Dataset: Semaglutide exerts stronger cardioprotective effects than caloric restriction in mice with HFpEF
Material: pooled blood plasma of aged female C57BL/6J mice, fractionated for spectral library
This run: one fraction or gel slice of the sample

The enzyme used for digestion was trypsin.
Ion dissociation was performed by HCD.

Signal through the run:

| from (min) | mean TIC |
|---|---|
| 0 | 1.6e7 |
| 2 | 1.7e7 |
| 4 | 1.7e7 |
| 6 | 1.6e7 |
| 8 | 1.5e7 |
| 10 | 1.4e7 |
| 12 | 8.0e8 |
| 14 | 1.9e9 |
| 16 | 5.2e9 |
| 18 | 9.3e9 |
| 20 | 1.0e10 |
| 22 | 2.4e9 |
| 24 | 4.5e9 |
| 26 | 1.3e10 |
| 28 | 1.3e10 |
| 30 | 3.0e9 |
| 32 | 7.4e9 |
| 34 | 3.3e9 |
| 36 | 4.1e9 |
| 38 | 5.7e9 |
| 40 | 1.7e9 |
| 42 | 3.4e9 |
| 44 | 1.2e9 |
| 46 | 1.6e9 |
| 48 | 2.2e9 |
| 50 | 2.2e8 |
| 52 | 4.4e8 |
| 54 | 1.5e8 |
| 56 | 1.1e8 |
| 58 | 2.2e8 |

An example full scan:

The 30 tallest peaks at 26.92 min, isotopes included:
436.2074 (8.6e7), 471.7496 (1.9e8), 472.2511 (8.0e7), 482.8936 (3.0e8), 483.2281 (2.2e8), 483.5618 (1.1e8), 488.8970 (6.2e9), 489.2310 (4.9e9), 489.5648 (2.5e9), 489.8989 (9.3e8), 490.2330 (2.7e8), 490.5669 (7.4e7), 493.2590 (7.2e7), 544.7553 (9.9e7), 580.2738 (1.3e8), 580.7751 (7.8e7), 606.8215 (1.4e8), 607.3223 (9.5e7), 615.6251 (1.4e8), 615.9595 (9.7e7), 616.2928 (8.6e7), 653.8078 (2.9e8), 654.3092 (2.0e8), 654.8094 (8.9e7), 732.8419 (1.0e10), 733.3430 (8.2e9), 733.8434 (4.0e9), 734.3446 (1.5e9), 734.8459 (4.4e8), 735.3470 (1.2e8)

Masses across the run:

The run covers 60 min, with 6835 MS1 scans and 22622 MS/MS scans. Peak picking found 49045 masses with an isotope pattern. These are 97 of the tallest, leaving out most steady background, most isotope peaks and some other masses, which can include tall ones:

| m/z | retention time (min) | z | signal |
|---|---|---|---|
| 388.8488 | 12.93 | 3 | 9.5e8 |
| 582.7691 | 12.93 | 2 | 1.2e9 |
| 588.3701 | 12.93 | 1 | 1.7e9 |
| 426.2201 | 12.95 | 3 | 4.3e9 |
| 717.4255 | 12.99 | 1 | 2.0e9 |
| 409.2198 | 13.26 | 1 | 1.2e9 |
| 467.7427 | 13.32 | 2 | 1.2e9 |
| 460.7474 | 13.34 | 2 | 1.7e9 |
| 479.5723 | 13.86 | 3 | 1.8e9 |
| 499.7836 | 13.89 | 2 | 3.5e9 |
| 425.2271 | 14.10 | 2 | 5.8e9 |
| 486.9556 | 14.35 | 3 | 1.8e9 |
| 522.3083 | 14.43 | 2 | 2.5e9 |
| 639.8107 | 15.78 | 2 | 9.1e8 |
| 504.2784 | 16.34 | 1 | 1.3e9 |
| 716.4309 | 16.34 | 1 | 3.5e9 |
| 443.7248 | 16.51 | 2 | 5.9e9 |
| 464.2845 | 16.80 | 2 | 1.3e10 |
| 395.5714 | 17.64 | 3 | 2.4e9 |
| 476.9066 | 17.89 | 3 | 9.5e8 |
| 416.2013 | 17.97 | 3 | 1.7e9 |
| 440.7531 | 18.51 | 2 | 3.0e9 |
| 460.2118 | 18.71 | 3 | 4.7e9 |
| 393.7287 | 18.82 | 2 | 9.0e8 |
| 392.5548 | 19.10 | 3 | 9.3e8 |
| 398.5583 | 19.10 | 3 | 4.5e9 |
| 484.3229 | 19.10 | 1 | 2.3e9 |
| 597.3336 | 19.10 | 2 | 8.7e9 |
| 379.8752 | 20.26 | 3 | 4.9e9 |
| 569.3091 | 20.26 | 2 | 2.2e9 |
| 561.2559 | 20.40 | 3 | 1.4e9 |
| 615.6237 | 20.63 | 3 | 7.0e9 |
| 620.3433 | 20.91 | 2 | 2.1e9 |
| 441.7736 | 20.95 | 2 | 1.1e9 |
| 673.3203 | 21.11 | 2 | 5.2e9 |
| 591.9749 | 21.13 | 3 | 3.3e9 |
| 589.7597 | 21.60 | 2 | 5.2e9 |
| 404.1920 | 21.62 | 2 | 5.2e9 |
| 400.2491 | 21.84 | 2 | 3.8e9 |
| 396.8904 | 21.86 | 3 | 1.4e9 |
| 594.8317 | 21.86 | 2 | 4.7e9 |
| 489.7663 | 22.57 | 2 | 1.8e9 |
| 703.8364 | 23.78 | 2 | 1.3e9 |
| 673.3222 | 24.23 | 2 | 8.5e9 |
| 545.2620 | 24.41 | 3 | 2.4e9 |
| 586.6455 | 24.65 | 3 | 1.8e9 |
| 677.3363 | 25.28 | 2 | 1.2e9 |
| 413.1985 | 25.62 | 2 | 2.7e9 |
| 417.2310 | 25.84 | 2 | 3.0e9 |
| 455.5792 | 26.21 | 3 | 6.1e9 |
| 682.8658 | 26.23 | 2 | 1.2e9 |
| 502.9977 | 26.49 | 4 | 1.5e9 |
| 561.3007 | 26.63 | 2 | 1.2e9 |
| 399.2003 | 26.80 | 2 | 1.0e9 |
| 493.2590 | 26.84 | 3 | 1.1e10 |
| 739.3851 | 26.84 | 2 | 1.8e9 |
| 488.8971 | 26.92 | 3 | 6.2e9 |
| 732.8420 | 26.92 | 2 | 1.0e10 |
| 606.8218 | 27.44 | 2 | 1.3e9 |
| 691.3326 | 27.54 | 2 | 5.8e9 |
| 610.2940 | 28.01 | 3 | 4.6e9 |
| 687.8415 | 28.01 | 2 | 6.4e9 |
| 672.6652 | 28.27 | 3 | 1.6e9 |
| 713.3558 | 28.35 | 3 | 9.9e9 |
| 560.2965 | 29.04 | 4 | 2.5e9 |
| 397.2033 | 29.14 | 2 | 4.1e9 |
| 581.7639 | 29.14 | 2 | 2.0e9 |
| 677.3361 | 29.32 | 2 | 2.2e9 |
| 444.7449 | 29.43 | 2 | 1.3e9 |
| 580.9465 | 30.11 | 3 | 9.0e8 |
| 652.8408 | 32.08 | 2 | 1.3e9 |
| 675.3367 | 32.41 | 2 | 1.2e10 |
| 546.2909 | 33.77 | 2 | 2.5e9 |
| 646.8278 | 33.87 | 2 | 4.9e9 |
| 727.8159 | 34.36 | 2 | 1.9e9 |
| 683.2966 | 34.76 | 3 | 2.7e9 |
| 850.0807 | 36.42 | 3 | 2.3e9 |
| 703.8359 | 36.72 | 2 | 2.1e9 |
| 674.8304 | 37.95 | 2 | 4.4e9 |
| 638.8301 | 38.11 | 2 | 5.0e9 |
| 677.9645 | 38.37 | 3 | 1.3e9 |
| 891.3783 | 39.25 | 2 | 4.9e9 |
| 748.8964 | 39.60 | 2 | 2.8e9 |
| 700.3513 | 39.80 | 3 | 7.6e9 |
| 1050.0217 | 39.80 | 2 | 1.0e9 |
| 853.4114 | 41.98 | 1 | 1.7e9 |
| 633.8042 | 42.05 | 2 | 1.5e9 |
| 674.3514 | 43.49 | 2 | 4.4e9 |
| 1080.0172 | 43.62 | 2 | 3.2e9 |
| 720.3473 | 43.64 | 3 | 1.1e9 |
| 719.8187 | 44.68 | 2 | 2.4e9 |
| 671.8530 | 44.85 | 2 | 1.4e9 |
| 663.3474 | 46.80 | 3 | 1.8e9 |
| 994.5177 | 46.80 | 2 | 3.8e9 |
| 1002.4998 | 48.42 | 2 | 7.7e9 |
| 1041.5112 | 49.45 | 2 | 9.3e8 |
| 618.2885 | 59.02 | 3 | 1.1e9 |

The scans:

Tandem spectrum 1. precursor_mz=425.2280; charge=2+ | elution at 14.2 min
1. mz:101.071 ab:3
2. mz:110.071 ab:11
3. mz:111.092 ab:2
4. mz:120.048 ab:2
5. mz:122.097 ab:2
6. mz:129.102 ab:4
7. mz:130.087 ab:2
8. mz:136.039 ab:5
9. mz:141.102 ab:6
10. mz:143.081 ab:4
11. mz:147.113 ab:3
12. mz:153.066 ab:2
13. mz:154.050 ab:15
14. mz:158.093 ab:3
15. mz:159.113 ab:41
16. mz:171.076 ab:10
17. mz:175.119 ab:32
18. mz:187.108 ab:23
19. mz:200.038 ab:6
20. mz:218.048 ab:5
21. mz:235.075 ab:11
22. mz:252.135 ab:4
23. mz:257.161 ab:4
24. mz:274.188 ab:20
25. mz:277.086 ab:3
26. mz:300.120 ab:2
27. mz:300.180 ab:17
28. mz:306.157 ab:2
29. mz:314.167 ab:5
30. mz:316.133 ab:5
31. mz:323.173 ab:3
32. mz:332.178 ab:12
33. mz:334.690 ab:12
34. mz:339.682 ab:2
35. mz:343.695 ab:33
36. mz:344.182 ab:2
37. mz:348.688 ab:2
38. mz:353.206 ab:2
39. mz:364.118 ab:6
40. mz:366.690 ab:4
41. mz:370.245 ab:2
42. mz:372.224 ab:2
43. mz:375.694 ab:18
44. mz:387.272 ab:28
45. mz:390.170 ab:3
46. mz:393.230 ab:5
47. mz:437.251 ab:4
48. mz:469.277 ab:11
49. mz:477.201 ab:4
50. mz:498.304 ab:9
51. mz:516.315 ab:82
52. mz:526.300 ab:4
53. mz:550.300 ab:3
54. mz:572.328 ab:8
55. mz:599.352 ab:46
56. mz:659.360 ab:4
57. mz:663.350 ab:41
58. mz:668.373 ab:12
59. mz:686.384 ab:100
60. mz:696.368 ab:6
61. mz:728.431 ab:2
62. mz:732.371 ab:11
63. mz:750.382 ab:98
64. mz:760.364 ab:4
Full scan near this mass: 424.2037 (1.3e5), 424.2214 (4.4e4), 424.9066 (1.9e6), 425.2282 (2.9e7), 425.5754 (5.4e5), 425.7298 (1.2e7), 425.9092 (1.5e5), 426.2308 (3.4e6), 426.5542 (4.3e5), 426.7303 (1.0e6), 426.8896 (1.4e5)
Assignments:
686.384: y6-CH4SO
750.382: y6
516.315: y4
599.352: y5-CH4SO
159.113: a2
663.350: y5
343.695: y6-CH4SO²⁺
175.119: y1
387.272: y3
187.108: b2
274.188: y2
375.694: y6²⁺
300.180: y5-CH4SO²⁺
332.178: y5²⁺
235.075: int SM[Oxidation]
732.371: y6-H2O
498.304: y4-H2O
364.118: int SM[Oxidation]E
393.230: parent-CH4SO²⁺
316.133: b3-H2O
257.161: y2-NH3
366.690: y6-H2O²⁺
477.201: int SM[Oxidation]EL
277.086: int M[Oxidation]E
323.173: y5-H2O²⁺
158.093: y1-NH3
390.170: int M[Oxidation]EL
370.245: y3-NH3
Possible peptides:
* VSM[Oxidation]ELVR, confident, 99%

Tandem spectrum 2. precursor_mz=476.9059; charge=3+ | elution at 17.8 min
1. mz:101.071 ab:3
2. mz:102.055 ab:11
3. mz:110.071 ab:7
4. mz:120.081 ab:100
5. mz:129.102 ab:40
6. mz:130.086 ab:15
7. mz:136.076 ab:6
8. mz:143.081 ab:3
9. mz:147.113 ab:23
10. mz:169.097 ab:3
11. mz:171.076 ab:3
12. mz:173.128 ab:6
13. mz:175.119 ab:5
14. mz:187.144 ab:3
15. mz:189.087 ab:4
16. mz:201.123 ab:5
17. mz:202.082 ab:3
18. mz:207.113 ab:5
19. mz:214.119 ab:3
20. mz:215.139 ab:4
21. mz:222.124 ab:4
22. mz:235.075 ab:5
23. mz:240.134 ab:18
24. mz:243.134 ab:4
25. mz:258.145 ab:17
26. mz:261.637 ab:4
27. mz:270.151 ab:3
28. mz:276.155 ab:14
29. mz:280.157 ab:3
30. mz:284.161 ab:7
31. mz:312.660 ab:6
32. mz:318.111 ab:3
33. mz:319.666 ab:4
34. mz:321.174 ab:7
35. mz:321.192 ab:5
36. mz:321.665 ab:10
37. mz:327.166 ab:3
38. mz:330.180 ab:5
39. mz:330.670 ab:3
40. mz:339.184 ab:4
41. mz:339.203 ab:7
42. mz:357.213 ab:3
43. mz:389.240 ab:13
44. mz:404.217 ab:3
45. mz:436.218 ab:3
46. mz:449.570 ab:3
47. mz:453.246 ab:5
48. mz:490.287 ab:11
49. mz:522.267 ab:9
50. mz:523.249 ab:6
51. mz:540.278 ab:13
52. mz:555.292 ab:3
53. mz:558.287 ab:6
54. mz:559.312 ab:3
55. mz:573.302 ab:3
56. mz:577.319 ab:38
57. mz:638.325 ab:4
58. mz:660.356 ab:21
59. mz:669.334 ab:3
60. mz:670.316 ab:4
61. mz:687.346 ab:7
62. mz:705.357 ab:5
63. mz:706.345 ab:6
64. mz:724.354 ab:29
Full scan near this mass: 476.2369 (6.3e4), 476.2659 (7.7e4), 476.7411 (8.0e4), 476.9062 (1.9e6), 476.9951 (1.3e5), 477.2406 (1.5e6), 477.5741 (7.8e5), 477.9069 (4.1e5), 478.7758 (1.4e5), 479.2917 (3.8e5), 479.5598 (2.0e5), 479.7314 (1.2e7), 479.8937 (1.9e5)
Assignments:
120.081: Imm-F
129.102: y1-H2O
577.319: y5
724.354: y6
147.113: y1
660.356: y6-CH4SO
240.134: b2-H2O
258.145: b2
130.086: y1-NH3
276.155: y2
540.278: b5-H2O
389.240: y3
102.055: a1
490.287: y4
687.346: b6-H2O
339.203: b3-H2O
706.345: y6-H2O
558.287: b5
235.075: int M[Oxidation]S
453.246: b4-H2O
705.357: b6
243.134: int LE
215.139: int TL
189.087: int ST
559.312: y5-H2O
436.218: y7²⁺
357.213: b3
171.076: int ST-H2O
187.144: int TL-CO
214.119: int VN
202.082: int NS
404.217: y7-CH4SO²⁺
280.157: y5-H2O²⁺
Possible peptides:
* EKVNSFM[Oxidation]STLEK, confident, 99%

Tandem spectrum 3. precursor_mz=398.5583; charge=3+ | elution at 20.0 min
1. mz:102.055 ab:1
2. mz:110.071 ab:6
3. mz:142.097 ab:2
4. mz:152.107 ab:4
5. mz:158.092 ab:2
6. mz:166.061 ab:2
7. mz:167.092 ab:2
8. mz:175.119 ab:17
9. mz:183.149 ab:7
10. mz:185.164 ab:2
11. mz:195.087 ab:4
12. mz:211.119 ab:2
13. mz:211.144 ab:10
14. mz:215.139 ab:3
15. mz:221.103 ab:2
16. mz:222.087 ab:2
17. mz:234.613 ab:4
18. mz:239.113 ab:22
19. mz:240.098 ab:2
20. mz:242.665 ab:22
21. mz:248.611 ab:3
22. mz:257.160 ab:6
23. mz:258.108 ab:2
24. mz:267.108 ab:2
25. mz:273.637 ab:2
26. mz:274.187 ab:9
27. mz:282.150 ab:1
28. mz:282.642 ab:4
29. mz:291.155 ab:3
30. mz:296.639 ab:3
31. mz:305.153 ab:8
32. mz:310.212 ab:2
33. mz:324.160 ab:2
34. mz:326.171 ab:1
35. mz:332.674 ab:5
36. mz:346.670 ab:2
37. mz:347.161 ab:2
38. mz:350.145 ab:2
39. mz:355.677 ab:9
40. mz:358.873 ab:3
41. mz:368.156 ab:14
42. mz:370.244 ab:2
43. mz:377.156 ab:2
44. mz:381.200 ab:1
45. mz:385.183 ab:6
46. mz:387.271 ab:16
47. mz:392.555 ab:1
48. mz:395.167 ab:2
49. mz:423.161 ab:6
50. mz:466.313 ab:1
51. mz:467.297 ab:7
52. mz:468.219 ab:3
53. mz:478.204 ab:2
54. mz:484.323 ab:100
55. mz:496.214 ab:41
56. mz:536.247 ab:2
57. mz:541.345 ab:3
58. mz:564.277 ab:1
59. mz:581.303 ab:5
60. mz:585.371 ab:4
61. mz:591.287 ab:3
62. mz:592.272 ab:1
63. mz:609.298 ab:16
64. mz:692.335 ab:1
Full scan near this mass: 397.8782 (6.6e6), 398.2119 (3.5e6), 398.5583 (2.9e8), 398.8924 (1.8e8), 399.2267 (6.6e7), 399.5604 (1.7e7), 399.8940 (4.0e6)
Assignments:
484.323: y4
496.214: b4
239.113: b2
242.665: y4²⁺
175.119: y1
609.298: b5
387.271: y3
368.156: b3
211.144: int PL
274.187: y2
355.677: b6²⁺
305.153: b5²⁺
467.297: y4-NH3
183.149: int PL-CO
257.160: y2-NH3
110.071: Imm-H
581.303: a5
585.371: y5
468.219: a4
591.287: b5-H2O
215.139: int LT
296.639: b5-NH3²⁺
248.611: b4²⁺
158.092: y1-NH3
310.212: int PLV
395.167: int HEQ
267.108: int HE
478.204: b4-H2O
240.098: b4-NH3²⁺
347.161: b6-NH3²⁺
377.156: int HEQ-H2O
258.108: int EQ
350.145: b3-H2O
211.119: a2
221.103: b2-H2O
346.670: b6-H2O²⁺
370.244: y3-NH3
692.335: b6-H2O
592.272: b5-NH3
102.055: Imm-E
466.313: y4-H2O
392.555: parent-H2O³⁺
Possible peptides:
* THEQLTPLVR, confident, 99%

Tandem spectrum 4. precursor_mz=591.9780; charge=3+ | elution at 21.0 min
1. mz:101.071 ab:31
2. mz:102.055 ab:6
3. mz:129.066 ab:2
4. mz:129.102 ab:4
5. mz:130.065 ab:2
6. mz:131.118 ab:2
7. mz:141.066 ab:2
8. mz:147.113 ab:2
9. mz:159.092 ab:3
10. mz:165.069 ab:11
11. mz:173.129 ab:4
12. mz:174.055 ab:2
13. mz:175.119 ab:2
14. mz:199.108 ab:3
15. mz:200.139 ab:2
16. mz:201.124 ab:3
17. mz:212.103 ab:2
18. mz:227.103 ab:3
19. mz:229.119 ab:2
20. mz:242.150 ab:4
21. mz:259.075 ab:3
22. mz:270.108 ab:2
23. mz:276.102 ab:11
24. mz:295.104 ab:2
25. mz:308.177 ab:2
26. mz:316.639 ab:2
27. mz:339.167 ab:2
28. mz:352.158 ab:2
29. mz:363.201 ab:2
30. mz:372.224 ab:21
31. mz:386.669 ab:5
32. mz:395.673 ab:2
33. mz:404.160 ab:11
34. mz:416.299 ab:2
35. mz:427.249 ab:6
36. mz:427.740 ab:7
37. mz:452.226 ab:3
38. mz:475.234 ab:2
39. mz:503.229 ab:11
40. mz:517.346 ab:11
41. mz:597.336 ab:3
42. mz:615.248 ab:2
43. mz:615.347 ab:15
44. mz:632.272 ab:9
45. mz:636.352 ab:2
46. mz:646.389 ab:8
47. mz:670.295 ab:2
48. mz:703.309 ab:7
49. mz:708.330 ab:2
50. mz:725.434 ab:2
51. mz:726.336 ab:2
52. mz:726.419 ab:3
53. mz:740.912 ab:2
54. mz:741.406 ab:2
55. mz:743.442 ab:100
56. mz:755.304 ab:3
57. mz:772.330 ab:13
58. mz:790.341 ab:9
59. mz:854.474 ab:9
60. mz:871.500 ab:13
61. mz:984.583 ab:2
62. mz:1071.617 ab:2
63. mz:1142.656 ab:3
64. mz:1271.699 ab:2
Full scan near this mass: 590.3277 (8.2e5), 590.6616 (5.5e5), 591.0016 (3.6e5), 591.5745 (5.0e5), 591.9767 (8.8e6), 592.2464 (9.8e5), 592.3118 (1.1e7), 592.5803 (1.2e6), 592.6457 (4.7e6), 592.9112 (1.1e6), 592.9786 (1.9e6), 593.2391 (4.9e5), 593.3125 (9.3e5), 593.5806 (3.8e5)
Assignments:
743.442: y6
101.071: Imm-Q
372.224: y6²⁺
871.500: y7
772.330: b7-H2O
517.346: y4
503.229: b4
404.160: b3
276.102: b2
632.272: b5
790.341: b7
854.474: y7-NH3
646.389: y5
427.740: y7-NH3²⁺
703.309: b6
102.055: Imm-E
427.249: y7-H2O²⁺
242.150: int LQ
129.102: y1-H2O
173.129: int SL-CO
201.124: int SL
597.336: int PETLR
1142.656: y10
726.419: y6-NH3
199.108: int PE-CO
227.103: int PE
259.075: b2-NH3
229.119: int VE
200.139: y3-NH3²⁺
475.234: a4
984.583: y8
1271.699: y11
1071.617: y9
636.352: y11²⁺
725.434: y6-H2O
212.103: b2-CH4SO
741.406: y13-NH3²⁺
740.912: y13-H2O²⁺
416.299: y3
147.113: y1
615.248: b5-NH3
Possible peptides:
* M[Oxidation]QQVEASLQPETLRK, confident, 99%

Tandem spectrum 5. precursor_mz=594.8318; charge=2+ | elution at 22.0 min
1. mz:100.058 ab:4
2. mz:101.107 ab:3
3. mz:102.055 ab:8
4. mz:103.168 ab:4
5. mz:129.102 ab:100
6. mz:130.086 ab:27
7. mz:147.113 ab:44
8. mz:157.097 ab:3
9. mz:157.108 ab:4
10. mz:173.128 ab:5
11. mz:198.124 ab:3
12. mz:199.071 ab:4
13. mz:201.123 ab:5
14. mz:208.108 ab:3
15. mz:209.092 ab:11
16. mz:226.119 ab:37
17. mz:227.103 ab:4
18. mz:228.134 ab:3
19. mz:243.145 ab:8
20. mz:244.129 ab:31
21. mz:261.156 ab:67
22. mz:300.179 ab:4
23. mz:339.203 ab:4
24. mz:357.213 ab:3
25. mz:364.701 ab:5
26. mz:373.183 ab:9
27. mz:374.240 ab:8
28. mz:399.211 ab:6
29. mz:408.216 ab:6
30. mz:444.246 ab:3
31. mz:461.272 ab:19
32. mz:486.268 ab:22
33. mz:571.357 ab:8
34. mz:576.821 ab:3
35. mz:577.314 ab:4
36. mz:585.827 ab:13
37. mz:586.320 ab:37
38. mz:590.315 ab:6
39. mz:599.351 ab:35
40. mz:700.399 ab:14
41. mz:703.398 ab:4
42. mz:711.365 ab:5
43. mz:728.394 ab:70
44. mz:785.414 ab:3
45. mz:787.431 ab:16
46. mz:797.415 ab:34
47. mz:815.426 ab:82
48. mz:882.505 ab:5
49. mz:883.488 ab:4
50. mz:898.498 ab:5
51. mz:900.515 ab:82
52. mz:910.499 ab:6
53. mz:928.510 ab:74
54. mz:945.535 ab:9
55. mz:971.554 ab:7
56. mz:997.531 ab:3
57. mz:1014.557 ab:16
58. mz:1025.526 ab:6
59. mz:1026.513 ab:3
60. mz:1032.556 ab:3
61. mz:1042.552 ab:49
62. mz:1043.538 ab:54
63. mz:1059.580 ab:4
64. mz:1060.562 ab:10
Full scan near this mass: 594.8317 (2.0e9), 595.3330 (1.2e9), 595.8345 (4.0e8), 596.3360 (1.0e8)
Assignments:
129.102: y1-H2O
815.426: b7
900.515: a8
928.510: b8
728.394: b6
261.156: y2
1042.552: b9
147.113: y1
586.320: parent-NH3²⁺
599.351: b5
797.415: b7-H2O
244.129: y2-NH3
130.086: y1-NH3
486.268: b4
461.272: y4
787.431: a7
1014.557: a9
700.399: a6
585.827: parent-H2O²⁺
373.183: b3
243.145: y2-H2O
571.357: a5
102.055: Imm-E
374.240: y3
1025.526: b9-NH3
590.315: y5
910.499: b8-H2O
408.216: b7²⁺
399.211: b7-H2O²⁺
364.701: b6²⁺
173.128: int SL-CO
201.123: int SL
711.365: b6-NH3
300.179: b5²⁺
703.398: y6
1032.556: y9
228.134: int LN
444.246: y4-NH3
101.107: Imm-K
357.213: y3-NH3
Possible peptides:
* RSELLESLNK, confident, 99%

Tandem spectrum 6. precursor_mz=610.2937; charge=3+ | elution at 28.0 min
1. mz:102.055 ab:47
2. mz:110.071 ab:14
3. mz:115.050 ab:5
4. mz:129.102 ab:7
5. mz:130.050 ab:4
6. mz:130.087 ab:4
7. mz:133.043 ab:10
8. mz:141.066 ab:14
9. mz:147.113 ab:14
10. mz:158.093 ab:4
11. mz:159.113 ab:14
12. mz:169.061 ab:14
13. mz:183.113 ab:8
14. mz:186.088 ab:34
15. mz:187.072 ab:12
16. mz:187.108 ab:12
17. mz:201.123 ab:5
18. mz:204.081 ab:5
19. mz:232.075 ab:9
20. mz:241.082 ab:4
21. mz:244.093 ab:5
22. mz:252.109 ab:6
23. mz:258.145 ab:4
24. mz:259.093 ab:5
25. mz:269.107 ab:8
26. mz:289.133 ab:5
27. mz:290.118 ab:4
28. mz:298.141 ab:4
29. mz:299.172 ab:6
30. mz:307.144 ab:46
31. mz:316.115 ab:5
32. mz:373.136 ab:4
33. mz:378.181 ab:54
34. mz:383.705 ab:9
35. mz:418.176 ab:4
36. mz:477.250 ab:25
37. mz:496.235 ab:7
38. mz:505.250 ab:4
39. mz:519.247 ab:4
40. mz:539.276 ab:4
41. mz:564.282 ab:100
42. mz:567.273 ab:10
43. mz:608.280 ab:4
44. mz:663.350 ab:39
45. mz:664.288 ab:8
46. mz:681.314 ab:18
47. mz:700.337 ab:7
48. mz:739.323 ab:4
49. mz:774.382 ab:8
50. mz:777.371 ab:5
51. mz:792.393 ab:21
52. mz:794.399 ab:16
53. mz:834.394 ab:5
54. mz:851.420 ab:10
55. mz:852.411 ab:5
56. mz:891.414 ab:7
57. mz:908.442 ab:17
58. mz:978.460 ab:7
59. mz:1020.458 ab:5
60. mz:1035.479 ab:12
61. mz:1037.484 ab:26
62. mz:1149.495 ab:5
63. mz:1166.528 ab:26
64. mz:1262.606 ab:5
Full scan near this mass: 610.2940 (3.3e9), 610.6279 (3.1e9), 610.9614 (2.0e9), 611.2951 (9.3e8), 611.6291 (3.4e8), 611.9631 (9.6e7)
Assignments:
564.282: y5
378.181: y3
102.055: Imm-E
307.144: y2
663.350: y6
186.088: b2
1037.484: b10
1166.528: b11
477.250: y4
792.393: y7
681.314: b6
908.442: b9
794.399: b7
110.071: Imm-H
147.113: y1
169.061: b2-NH3
159.113: int VS-CO
187.108: int VS
1035.479: y10
187.072: int GE
851.420: b8
567.273: b5
133.043: Imm-C(cam)
232.075: int AC[Carbamidomethyl]
664.288: b6-NH3
774.382: y7-H2O
269.107: int MH
496.235: int NLMH
891.414: b9-NH3
129.102: y1-H2O
700.337: y13²⁺
978.460: y9
299.172: b3
252.109: int HN
1020.458: b10-NH3
259.093: int EE
834.394: b8-NH3
289.133: y2-H2O
115.050: int GG
777.371: b7-NH3
1262.606: y12
316.115: int GEE
244.093: int GGE
1149.495: b11-NH3
204.081: int AC[Carbamidomethyl]-CO
130.087: y1-NH3
158.093: a2
290.118: y2-NH3
258.145: int SVA
539.276: a5
241.082: int EE-H2O
519.247: b10²⁺
418.176: int SVAC[Carbamidomethyl]
373.136: int GGEE
Possible peptides:
* ANLMHNLGGEEVSVAC[Carbamidomethyl]K, confident, 99%

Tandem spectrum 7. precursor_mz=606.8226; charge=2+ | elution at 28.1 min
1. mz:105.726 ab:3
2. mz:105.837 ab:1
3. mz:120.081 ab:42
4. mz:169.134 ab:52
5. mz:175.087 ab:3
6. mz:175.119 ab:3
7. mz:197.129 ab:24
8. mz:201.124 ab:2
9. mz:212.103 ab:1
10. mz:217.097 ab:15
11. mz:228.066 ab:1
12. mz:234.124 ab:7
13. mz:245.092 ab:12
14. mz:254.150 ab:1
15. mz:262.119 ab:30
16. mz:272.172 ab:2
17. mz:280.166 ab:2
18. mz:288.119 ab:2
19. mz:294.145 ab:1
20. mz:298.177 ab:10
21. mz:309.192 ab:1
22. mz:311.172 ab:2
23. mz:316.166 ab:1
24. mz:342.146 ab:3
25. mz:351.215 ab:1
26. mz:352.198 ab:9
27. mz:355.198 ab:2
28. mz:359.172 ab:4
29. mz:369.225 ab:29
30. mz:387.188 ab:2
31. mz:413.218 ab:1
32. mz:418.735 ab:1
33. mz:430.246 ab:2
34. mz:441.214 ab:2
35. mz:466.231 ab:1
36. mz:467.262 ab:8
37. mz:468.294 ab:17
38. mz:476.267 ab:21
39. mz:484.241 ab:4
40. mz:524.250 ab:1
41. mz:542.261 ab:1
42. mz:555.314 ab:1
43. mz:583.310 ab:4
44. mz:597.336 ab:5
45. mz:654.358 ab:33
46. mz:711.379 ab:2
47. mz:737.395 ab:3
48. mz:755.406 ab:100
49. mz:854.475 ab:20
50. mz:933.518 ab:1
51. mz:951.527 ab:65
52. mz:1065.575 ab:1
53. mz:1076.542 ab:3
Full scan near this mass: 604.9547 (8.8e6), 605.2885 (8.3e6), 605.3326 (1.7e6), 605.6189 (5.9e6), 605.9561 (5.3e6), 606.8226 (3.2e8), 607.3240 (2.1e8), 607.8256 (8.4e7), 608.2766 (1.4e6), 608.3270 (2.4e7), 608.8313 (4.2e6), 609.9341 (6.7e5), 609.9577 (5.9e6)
Assignments:
755.406: y7
951.527: y9
169.134: int PV-CO
120.081: Imm-F
654.358: y6
262.119: b2
369.225: y3
197.129: int PV
476.267: y9²⁺
854.475: y8
468.294: y4
245.092: b2-NH3
298.177: int PVT
352.198: y3-NH3
467.262: y9-H2O²⁺
234.124: a2
597.336: y5
484.241: int PVTGE
583.310: int PVTGEV
359.172: b3
175.119: y1
737.395: y7-H2O
342.146: b3-NH3
311.172: int NPV
201.124: int VT
280.166: int PVT-H2O
355.198: int PVTG
288.119: int TGE
387.188: int VTGE
272.172: y2
441.214: b4-NH3
212.103: int NP
542.261: b5-NH3
418.735: y8-H2O²⁺
933.518: y9-H2O
1065.575: y10
351.215: y3-H2O
Possible peptides:
* FNPVTGEVPPR, confident, 99%

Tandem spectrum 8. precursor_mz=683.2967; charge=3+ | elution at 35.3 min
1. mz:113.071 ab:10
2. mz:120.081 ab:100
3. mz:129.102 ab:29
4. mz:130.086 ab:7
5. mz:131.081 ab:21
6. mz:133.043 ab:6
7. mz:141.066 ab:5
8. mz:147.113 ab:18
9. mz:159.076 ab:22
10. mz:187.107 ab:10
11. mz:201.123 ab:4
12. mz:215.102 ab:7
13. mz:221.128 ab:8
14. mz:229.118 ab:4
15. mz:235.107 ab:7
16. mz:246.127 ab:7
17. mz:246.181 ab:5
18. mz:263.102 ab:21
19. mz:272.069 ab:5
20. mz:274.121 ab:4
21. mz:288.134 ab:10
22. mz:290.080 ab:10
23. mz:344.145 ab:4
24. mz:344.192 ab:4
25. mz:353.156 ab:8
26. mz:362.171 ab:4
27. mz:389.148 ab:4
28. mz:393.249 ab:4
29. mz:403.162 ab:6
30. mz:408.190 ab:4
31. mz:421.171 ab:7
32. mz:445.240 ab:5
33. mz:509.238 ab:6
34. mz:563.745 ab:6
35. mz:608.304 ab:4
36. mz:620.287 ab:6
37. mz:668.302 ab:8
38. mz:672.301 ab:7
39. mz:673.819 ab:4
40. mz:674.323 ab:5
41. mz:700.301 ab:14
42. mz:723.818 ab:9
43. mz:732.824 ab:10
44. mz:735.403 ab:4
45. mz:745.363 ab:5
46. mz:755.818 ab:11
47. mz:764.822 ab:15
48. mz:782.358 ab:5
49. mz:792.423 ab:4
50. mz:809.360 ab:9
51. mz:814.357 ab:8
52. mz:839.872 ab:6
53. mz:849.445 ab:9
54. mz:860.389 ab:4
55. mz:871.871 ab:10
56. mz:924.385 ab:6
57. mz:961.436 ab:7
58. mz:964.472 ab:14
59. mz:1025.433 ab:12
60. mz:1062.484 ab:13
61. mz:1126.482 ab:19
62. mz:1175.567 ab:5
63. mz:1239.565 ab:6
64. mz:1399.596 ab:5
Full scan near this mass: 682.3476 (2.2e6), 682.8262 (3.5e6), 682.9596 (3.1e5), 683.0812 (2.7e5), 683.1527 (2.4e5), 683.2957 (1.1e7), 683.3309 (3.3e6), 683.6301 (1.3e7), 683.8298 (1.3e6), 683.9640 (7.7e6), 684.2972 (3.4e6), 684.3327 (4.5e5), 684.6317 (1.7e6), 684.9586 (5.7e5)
Assignments:
120.081: Imm-F
129.102: y1-H2O
159.076: b2
131.081: a2
263.102: int FD
1126.482: y10
147.113: y1
764.822: y13²⁺
700.301: y12²⁺
1062.484: y10-CH4SO
1025.433: y9
755.818: y13-H2O²⁺
288.134: b3-H2O
290.080: int EC[Carbamidomethyl]
187.107: int DV-CO
871.871: y15²⁺
732.824: y13-CH4SO²⁺
809.360: y7
814.357: y14²⁺
668.302: y12-CH4SO²⁺
235.107: int FD-CO
246.127: int C[Carbamidomethyl]L-CO
961.436: y9-CH4SO
672.301: y6
130.086: y1-NH3
421.171: b4
215.102: int DV
563.745: y10²⁺
620.287: y11²⁺
924.385: y8
509.238: y5
133.043: Imm-C(cam)
1239.565: y11
839.872: y15-CH4SO²⁺
403.162: b4-H2O
1175.567: y11-CH4SO
141.066: b2-H2O
782.358: y14-CH4SO²⁺
1399.596: y12
745.363: y7-CH4SO
445.240: y5-CH4SO
272.069: int EC[Carbamidomethyl]-H2O
389.148: int VEC[Carbamidomethyl]
608.304: y6-CH4SO
860.389: y8-CH4SO
408.190: y4
344.145: int DVE
274.121: int C[Carbamidomethyl]L
229.118: int VE
201.123: int VE-CO
362.171: int FDV
344.192: y4-CH4SO
Possible peptides:
* GTFDVEC[Carbamidomethyl]LTTDHYTGGM[Oxidation]K, confident, 99%

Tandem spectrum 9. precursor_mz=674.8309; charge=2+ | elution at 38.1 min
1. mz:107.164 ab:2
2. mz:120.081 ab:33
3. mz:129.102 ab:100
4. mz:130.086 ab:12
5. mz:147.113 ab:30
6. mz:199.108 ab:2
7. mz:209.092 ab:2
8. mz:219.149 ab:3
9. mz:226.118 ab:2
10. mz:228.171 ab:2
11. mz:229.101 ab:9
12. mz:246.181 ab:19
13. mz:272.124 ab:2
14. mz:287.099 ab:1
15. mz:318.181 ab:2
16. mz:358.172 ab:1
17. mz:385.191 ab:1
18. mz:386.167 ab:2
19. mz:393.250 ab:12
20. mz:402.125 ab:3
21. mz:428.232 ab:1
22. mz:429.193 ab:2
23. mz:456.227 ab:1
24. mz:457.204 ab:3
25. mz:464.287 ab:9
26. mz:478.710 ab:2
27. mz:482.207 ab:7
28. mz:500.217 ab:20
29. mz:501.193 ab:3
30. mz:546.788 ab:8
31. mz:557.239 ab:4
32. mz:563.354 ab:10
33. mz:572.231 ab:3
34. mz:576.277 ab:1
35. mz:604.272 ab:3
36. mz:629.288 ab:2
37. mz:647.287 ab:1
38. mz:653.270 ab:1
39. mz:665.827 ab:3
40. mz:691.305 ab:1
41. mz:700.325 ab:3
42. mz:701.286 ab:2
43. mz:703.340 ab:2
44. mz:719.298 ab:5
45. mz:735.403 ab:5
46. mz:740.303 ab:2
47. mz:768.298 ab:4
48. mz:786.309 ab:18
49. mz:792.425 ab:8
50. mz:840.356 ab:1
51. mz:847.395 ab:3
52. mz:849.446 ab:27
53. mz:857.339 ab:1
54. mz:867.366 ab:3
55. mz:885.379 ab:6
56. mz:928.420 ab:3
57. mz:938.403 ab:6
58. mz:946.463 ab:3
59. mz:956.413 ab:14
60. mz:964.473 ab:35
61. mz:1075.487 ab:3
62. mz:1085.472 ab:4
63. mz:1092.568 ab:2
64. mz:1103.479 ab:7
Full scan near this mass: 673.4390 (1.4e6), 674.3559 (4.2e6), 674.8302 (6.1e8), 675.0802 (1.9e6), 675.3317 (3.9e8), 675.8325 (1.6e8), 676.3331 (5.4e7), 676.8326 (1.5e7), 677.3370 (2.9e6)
Assignments:
129.102: y1-H2O
964.473: y10
120.081: Imm-F
147.113: y1
849.446: y9
500.217: b4
246.181: y2
786.309: b8
956.413: b10
393.250: y3
130.086: y1-NH3
563.354: y5
464.287: y4
229.101: a2
792.425: y8
546.788: y11²⁺
482.207: b4-H2O
1103.479: b11
885.379: b9
938.403: b10-H2O
735.403: y7
1085.472: b11-H2O
768.298: b8-H2O
557.239: b5
1075.487: a11
867.366: b9-H2O
665.827: parent-H2O²⁺
946.463: y10-H2O
928.420: a10
228.171: y2-H2O
1092.568: y11
272.124: int GDV
318.181: int VAF
478.710: b10²⁺
358.172: int KDGG
653.270: b7-H2O
287.099: int DGGG
385.191: b3
Possible peptides:
* C[Pyro-carbamidomethyl]LKDGGGDVAFVK, likely, 75%
* another sequence or form, unlikely, 25%

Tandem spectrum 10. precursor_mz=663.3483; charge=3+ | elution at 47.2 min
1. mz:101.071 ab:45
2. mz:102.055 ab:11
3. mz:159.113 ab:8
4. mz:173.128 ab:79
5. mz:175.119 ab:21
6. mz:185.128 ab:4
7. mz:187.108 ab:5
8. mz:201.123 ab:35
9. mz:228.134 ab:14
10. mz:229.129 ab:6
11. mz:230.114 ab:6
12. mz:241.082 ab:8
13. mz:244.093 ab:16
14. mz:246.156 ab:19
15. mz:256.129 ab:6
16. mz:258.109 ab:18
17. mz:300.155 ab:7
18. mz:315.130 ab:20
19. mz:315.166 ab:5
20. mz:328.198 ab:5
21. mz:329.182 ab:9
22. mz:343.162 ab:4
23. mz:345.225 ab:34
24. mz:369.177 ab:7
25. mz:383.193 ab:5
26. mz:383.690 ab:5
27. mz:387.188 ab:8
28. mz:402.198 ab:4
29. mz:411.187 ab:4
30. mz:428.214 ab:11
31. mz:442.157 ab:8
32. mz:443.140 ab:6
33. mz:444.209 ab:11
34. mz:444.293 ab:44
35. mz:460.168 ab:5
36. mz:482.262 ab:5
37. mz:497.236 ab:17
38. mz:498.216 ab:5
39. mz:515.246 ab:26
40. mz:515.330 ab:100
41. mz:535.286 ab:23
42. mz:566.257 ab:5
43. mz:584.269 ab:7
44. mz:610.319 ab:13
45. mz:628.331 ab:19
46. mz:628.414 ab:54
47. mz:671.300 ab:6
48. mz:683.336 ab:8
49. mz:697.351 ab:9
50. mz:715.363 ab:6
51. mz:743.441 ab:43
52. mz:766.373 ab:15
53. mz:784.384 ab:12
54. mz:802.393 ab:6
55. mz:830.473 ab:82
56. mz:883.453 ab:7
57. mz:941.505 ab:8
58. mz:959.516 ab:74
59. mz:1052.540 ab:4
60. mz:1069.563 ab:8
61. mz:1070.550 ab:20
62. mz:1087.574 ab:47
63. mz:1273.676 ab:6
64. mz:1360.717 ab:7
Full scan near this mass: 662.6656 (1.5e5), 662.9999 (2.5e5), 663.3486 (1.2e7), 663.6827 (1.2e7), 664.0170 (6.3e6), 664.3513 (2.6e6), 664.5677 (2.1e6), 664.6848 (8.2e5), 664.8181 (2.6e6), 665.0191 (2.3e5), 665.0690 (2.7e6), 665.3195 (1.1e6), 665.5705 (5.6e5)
Assignments:
515.330: y5
830.473: y8
173.128: a2
959.516: y9
628.414: y6
1087.574: y10
101.071: Imm-Q
444.293: y4
743.441: y7
201.123: b2
345.225: y3
515.246: b5
535.286: y10-H2O²⁺
175.119: y1
1070.550: y10-NH3
315.130: int QDA
246.156: y2
628.331: b6
258.109: int QE
497.236: b5-H2O
244.093: int QD
228.134: int VQ
610.319: b6-H2O
784.384: b8-H2O
102.055: Imm-E
428.214: int QDAL
444.209: b4
329.182: b3
697.351: b7-H2O
387.188: int DALS
941.505: y9-H2O
1069.563: y10-H2O
159.113: int SV-CO
300.155: int DAL
1360.717: y13
883.453: b9-H2O
230.114: int QE-CO
715.363: b7
229.129: y2-NH3
1273.676: y12
802.393: b8
187.108: int SV
498.216: b5-NH3
460.168: int QESD
315.166: int SVQ
328.198: y3-NH3
343.162: int VQD
402.198: int SSVQ
185.128: int AL
Possible peptides:
* TVQDALSSVQESDIAVVAR, confident, 99%

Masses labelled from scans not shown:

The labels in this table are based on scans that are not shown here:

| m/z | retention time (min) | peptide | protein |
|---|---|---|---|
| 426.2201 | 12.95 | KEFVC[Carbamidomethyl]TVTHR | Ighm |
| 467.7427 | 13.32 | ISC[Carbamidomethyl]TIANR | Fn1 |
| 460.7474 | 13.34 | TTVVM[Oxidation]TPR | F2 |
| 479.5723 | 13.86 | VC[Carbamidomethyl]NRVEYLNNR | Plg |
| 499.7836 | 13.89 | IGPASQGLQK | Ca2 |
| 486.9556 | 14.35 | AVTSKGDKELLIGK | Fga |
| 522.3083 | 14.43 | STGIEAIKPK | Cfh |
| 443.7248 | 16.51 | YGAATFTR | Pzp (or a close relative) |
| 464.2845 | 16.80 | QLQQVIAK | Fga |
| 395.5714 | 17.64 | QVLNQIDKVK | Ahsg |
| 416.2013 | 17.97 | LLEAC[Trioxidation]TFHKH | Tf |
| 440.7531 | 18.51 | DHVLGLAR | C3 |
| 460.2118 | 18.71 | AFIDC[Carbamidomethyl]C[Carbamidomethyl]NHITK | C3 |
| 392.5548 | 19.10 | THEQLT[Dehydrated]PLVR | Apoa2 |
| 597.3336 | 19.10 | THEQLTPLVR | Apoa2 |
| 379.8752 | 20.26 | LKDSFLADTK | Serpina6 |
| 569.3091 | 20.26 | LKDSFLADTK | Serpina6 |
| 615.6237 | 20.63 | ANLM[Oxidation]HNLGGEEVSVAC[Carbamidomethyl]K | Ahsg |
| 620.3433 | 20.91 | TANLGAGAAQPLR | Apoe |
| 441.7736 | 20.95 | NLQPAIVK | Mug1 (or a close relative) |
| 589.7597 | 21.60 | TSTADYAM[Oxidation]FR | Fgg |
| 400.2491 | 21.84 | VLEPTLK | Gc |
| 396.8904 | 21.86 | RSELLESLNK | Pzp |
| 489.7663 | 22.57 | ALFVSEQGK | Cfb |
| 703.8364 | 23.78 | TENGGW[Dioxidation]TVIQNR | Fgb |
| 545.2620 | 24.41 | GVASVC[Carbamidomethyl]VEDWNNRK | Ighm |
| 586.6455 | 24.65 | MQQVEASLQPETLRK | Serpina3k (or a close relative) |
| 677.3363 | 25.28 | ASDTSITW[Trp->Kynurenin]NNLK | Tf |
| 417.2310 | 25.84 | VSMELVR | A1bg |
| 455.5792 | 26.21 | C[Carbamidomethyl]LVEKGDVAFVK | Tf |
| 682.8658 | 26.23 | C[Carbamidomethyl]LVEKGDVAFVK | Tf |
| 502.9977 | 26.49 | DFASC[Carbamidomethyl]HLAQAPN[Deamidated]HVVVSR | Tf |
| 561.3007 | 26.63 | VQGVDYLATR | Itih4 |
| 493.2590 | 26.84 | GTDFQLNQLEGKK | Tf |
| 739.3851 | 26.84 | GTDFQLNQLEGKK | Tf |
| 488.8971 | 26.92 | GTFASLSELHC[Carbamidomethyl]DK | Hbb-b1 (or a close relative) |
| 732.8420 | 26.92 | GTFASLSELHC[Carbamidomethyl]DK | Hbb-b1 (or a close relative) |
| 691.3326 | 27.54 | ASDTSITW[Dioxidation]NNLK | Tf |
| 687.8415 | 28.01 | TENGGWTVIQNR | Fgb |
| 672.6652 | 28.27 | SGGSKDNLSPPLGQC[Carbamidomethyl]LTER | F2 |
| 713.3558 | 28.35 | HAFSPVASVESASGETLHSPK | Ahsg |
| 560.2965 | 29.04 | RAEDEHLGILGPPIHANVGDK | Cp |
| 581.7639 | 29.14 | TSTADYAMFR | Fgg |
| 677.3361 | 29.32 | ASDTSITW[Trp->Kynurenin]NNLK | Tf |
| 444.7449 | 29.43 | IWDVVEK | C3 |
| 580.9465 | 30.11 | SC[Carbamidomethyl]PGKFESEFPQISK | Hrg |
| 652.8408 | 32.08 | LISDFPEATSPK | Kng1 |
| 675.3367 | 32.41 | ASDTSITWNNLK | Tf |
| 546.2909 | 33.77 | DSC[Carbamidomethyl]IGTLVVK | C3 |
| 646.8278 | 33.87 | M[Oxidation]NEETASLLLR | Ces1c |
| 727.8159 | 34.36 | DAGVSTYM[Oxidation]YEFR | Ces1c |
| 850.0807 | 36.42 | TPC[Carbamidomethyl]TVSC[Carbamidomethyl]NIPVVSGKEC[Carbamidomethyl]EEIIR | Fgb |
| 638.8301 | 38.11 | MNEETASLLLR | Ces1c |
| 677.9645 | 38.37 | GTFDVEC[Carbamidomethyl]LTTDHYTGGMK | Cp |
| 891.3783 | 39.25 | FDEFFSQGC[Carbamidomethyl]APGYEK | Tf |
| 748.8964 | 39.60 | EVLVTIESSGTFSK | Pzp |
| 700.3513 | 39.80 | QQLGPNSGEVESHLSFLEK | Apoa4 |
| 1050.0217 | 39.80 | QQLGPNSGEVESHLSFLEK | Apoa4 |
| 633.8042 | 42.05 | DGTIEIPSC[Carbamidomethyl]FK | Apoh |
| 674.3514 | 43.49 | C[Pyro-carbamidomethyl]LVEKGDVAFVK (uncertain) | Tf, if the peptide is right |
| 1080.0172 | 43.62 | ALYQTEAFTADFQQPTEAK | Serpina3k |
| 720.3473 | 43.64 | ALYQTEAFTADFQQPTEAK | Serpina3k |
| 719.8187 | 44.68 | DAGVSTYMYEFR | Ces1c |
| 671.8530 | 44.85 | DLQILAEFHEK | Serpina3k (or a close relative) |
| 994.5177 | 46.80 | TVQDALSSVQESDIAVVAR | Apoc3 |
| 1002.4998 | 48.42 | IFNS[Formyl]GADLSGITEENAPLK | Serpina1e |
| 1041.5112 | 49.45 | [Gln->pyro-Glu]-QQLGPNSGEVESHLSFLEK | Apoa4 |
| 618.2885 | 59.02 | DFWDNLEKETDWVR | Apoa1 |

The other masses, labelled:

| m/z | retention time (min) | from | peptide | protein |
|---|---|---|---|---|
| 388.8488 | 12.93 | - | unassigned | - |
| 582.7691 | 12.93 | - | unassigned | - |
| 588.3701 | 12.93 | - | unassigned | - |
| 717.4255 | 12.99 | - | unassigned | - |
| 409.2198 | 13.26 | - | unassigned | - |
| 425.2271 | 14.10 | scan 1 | VSM[Oxidation]ELVR | A1bg |
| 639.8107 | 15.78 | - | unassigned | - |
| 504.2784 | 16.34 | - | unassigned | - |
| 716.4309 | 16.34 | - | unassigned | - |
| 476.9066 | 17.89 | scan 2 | EKVNSFM[Oxidation]STLEK | Apoa4 |
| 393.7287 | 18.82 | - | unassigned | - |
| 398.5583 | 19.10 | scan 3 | THEQLTPLVR | Apoa2 |
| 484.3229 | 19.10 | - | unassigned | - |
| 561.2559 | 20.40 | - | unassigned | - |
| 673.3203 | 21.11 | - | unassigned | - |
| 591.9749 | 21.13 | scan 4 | M[Oxidation]QQVEASLQPETLRK | Serpina3k (or a close relative) |
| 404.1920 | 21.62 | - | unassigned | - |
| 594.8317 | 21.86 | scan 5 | RSELLESLNK | Pzp |
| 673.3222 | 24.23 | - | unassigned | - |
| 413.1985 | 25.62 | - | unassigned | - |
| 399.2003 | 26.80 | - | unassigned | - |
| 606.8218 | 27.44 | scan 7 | FNPVTGEVPPR | Hpx |
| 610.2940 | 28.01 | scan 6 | ANLMHNLGGEEVSVAC[Carbamidomethyl]K | Ahsg |
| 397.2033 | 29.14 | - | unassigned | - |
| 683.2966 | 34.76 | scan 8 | GTFDVEC[Carbamidomethyl]LTTDHYTGGM[Oxidation]K | Cp |
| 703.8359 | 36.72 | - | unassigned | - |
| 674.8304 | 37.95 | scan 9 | C[Pyro-carbamidomethyl]LKDGGGDVAFVK (uncertain) | Tf, if the peptide is right |
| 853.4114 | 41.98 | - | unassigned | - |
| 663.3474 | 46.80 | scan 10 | TVQDALSSVQESDIAVVAR | Apoc3 |

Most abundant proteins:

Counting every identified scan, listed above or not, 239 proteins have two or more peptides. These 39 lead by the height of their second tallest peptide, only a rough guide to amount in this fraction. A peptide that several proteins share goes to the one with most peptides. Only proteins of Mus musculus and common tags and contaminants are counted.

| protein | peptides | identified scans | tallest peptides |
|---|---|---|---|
| Serotransferrin (Tf, Q921I1) | 86 | 660 | 1.2e10 1.1e10 6.1e9 |
| Alpha-2-HS-glycoprotein (Ahsg, P29699) | 32 | 348 | 9.9e9 7.0e9 2.4e9 |
| Pregnancy zone protein (Pzp, Q61838) | 55 | 249 | 5.9e9 4.7e9 2.8e9 |
| Serine (or cysteine) peptidase inhibitor, clade A, member 3K (Serpina3k, A0A0R4J0I1) | 24 | 323 | 3.3e9 3.2e9 1.4e9 |
| Complement C3 (C3, P01027) | 47 | 163 | 4.7e9 3.0e9 2.5e9 |
| Ceruloplasmin (Cp, Q61147) | 46 | 236 | 2.7e9 2.5e9 4.4e8 |
| Carboxylesterase 1C (Ces1c, P23953) | 18 | 199 | 5.0e9 2.4e9 1.4e8 |
| Immunoglobulin heavy constant mu (Ighm, P01872) | 22 | 102 | 4.3e9 2.4e9 6.1e8 |
| Fibrinogen beta chain (Fgb, Q8K0E8) | 44 | 364 | 6.4e9 2.3e9 3.7e8 |
| Fibrinogen alpha chain (Fga, E9PV24) | 32 | 135 | 1.3e10 1.8e9 4.5e8 |
| Prothrombin (F2, P19221) | 16 | 50 | 1.7e9 1.6e9 1.7e7 |
| Hemopexin (Hpx, Q91X72) | 34 | 219 | 4.5e9 1.3e9 8.5e8 |
| Apolipoprotein A-IV (Apoa4, P06728) | 29 | 260 | 7.6e9 9.5e8 2.1e8 |
| Alpha-1B-glycoprotein (A1bg, Q19LI2) | 19 | 119 | 5.8e9 8.9e8 3.8e8 |
| Complement factor H (Cfh, P06909) | 38 | 113 | 2.5e9 7.3e8 2.7e8 |
| Apolipoprotein E (Apoe, P08226) | 10 | 30 | 2.1e9 7.0e8 2.9e8 |
| Plasminogen (Plg, P20918) | 30 | 62 | 1.8e9 6.9e8 4.3e7 |
| Apolipoprotein A-I (Apoa1, Q00623) | 40 | 186 | 1.1e9 6.6e8 4.3e8 |
| Hemoglobin subunit beta-1 (Hbb-b1, P02088) | 26 | 164 | 1.0e10 5.3e8 3.9e8 |
| Alpha-1-antitrypsin 1-4 (Serpina1d, Q00897) | 23 | 168 | 6.5e8 4.4e8 3.7e8 |
| Beta-2-glycoprotein 1 (Apoh, Q01339) | 11 | 41 | 1.5e9 4.3e8 2.9e8 |
| Complement factor B (Cfb, P04186) | 19 | 62 | 1.8e9 4.1e8 3.7e8 |
| Kininogen-1 (Kng1, O08677) | 21 | 104 | 1.3e9 3.3e8 2.2e8 |
| Murinoglobulin-1 (Mug1, P28665) | 16 | 33 | 1.1e9 2.7e8 7.1e7 |
| Carbonic anhydrase 2 (Ca2, P00920) | 9 | 26 | 3.5e9 2.5e8 2.1e7 |
| Vitamin D-binding protein (Gc, P21614) | 22 | 166 | 3.8e9 2.1e8 1.1e8 |
| Fibrinogen gamma chain (Fgg, Q8VCM7) | 23 | 113 | 5.2e9 2.0e8 1.0e8 |
| Antithrombin-III (Serpinc1, P32261) | 13 | 36 | 3.9e8 1.9e8 2.6e7 |
| Plasma kallikrein (Klkb1, P26262) | 7 | 20 | 4.5e8 1.8e8 1.2e8 |
| H-2 class I histocompatibility antigen, Q10 alpha chain (H2-Q10, P01898) | 4 | 10 | 6.1e8 1.6e8 9.1e6 |
| Actin, cytoplasmic 2 (Actg1, P63260) (or a close relative) | 5 | 9 | 2.5e8 1.6e8 1.9e6 |
| Clusterin (Clu, Q06890) | 7 | 34 | 2.8e8 1.5e8 7.0e6 |
| Complement factor I (Cfi, Q61129) | 13 | 30 | 1.9e8 1.4e8 6.9e7 |
| Hemoglobin subunit alpha (Hba, P01942) | 12 | 26 | 2.2e8 1.4e8 8.6e7 |
| Carboxypeptidase N subunit 2 (Cpn2, Q9DBB9) | 5 | 24 | 4.5e8 1.4e8 1.9e7 |
| Mannan-binding lectin serine protease 1 (Masp1, P98064) | 5 | 7 | 2.3e8 1.4e8 7.7e6 |
| Complement C4-B (C4b, P01029) | 9 | 17 | 1.9e8 1.1e8 2.6e6 |
| Extracellular matrix protein 1 (Ecm1, Q61508) | 4 | 17 | 1.4e8 1.1e8 2.8e7 |
| Coagulation factor XII (F12, Q80YC5) | 7 | 15 | 1.6e8 1.1e8 9.1e7 |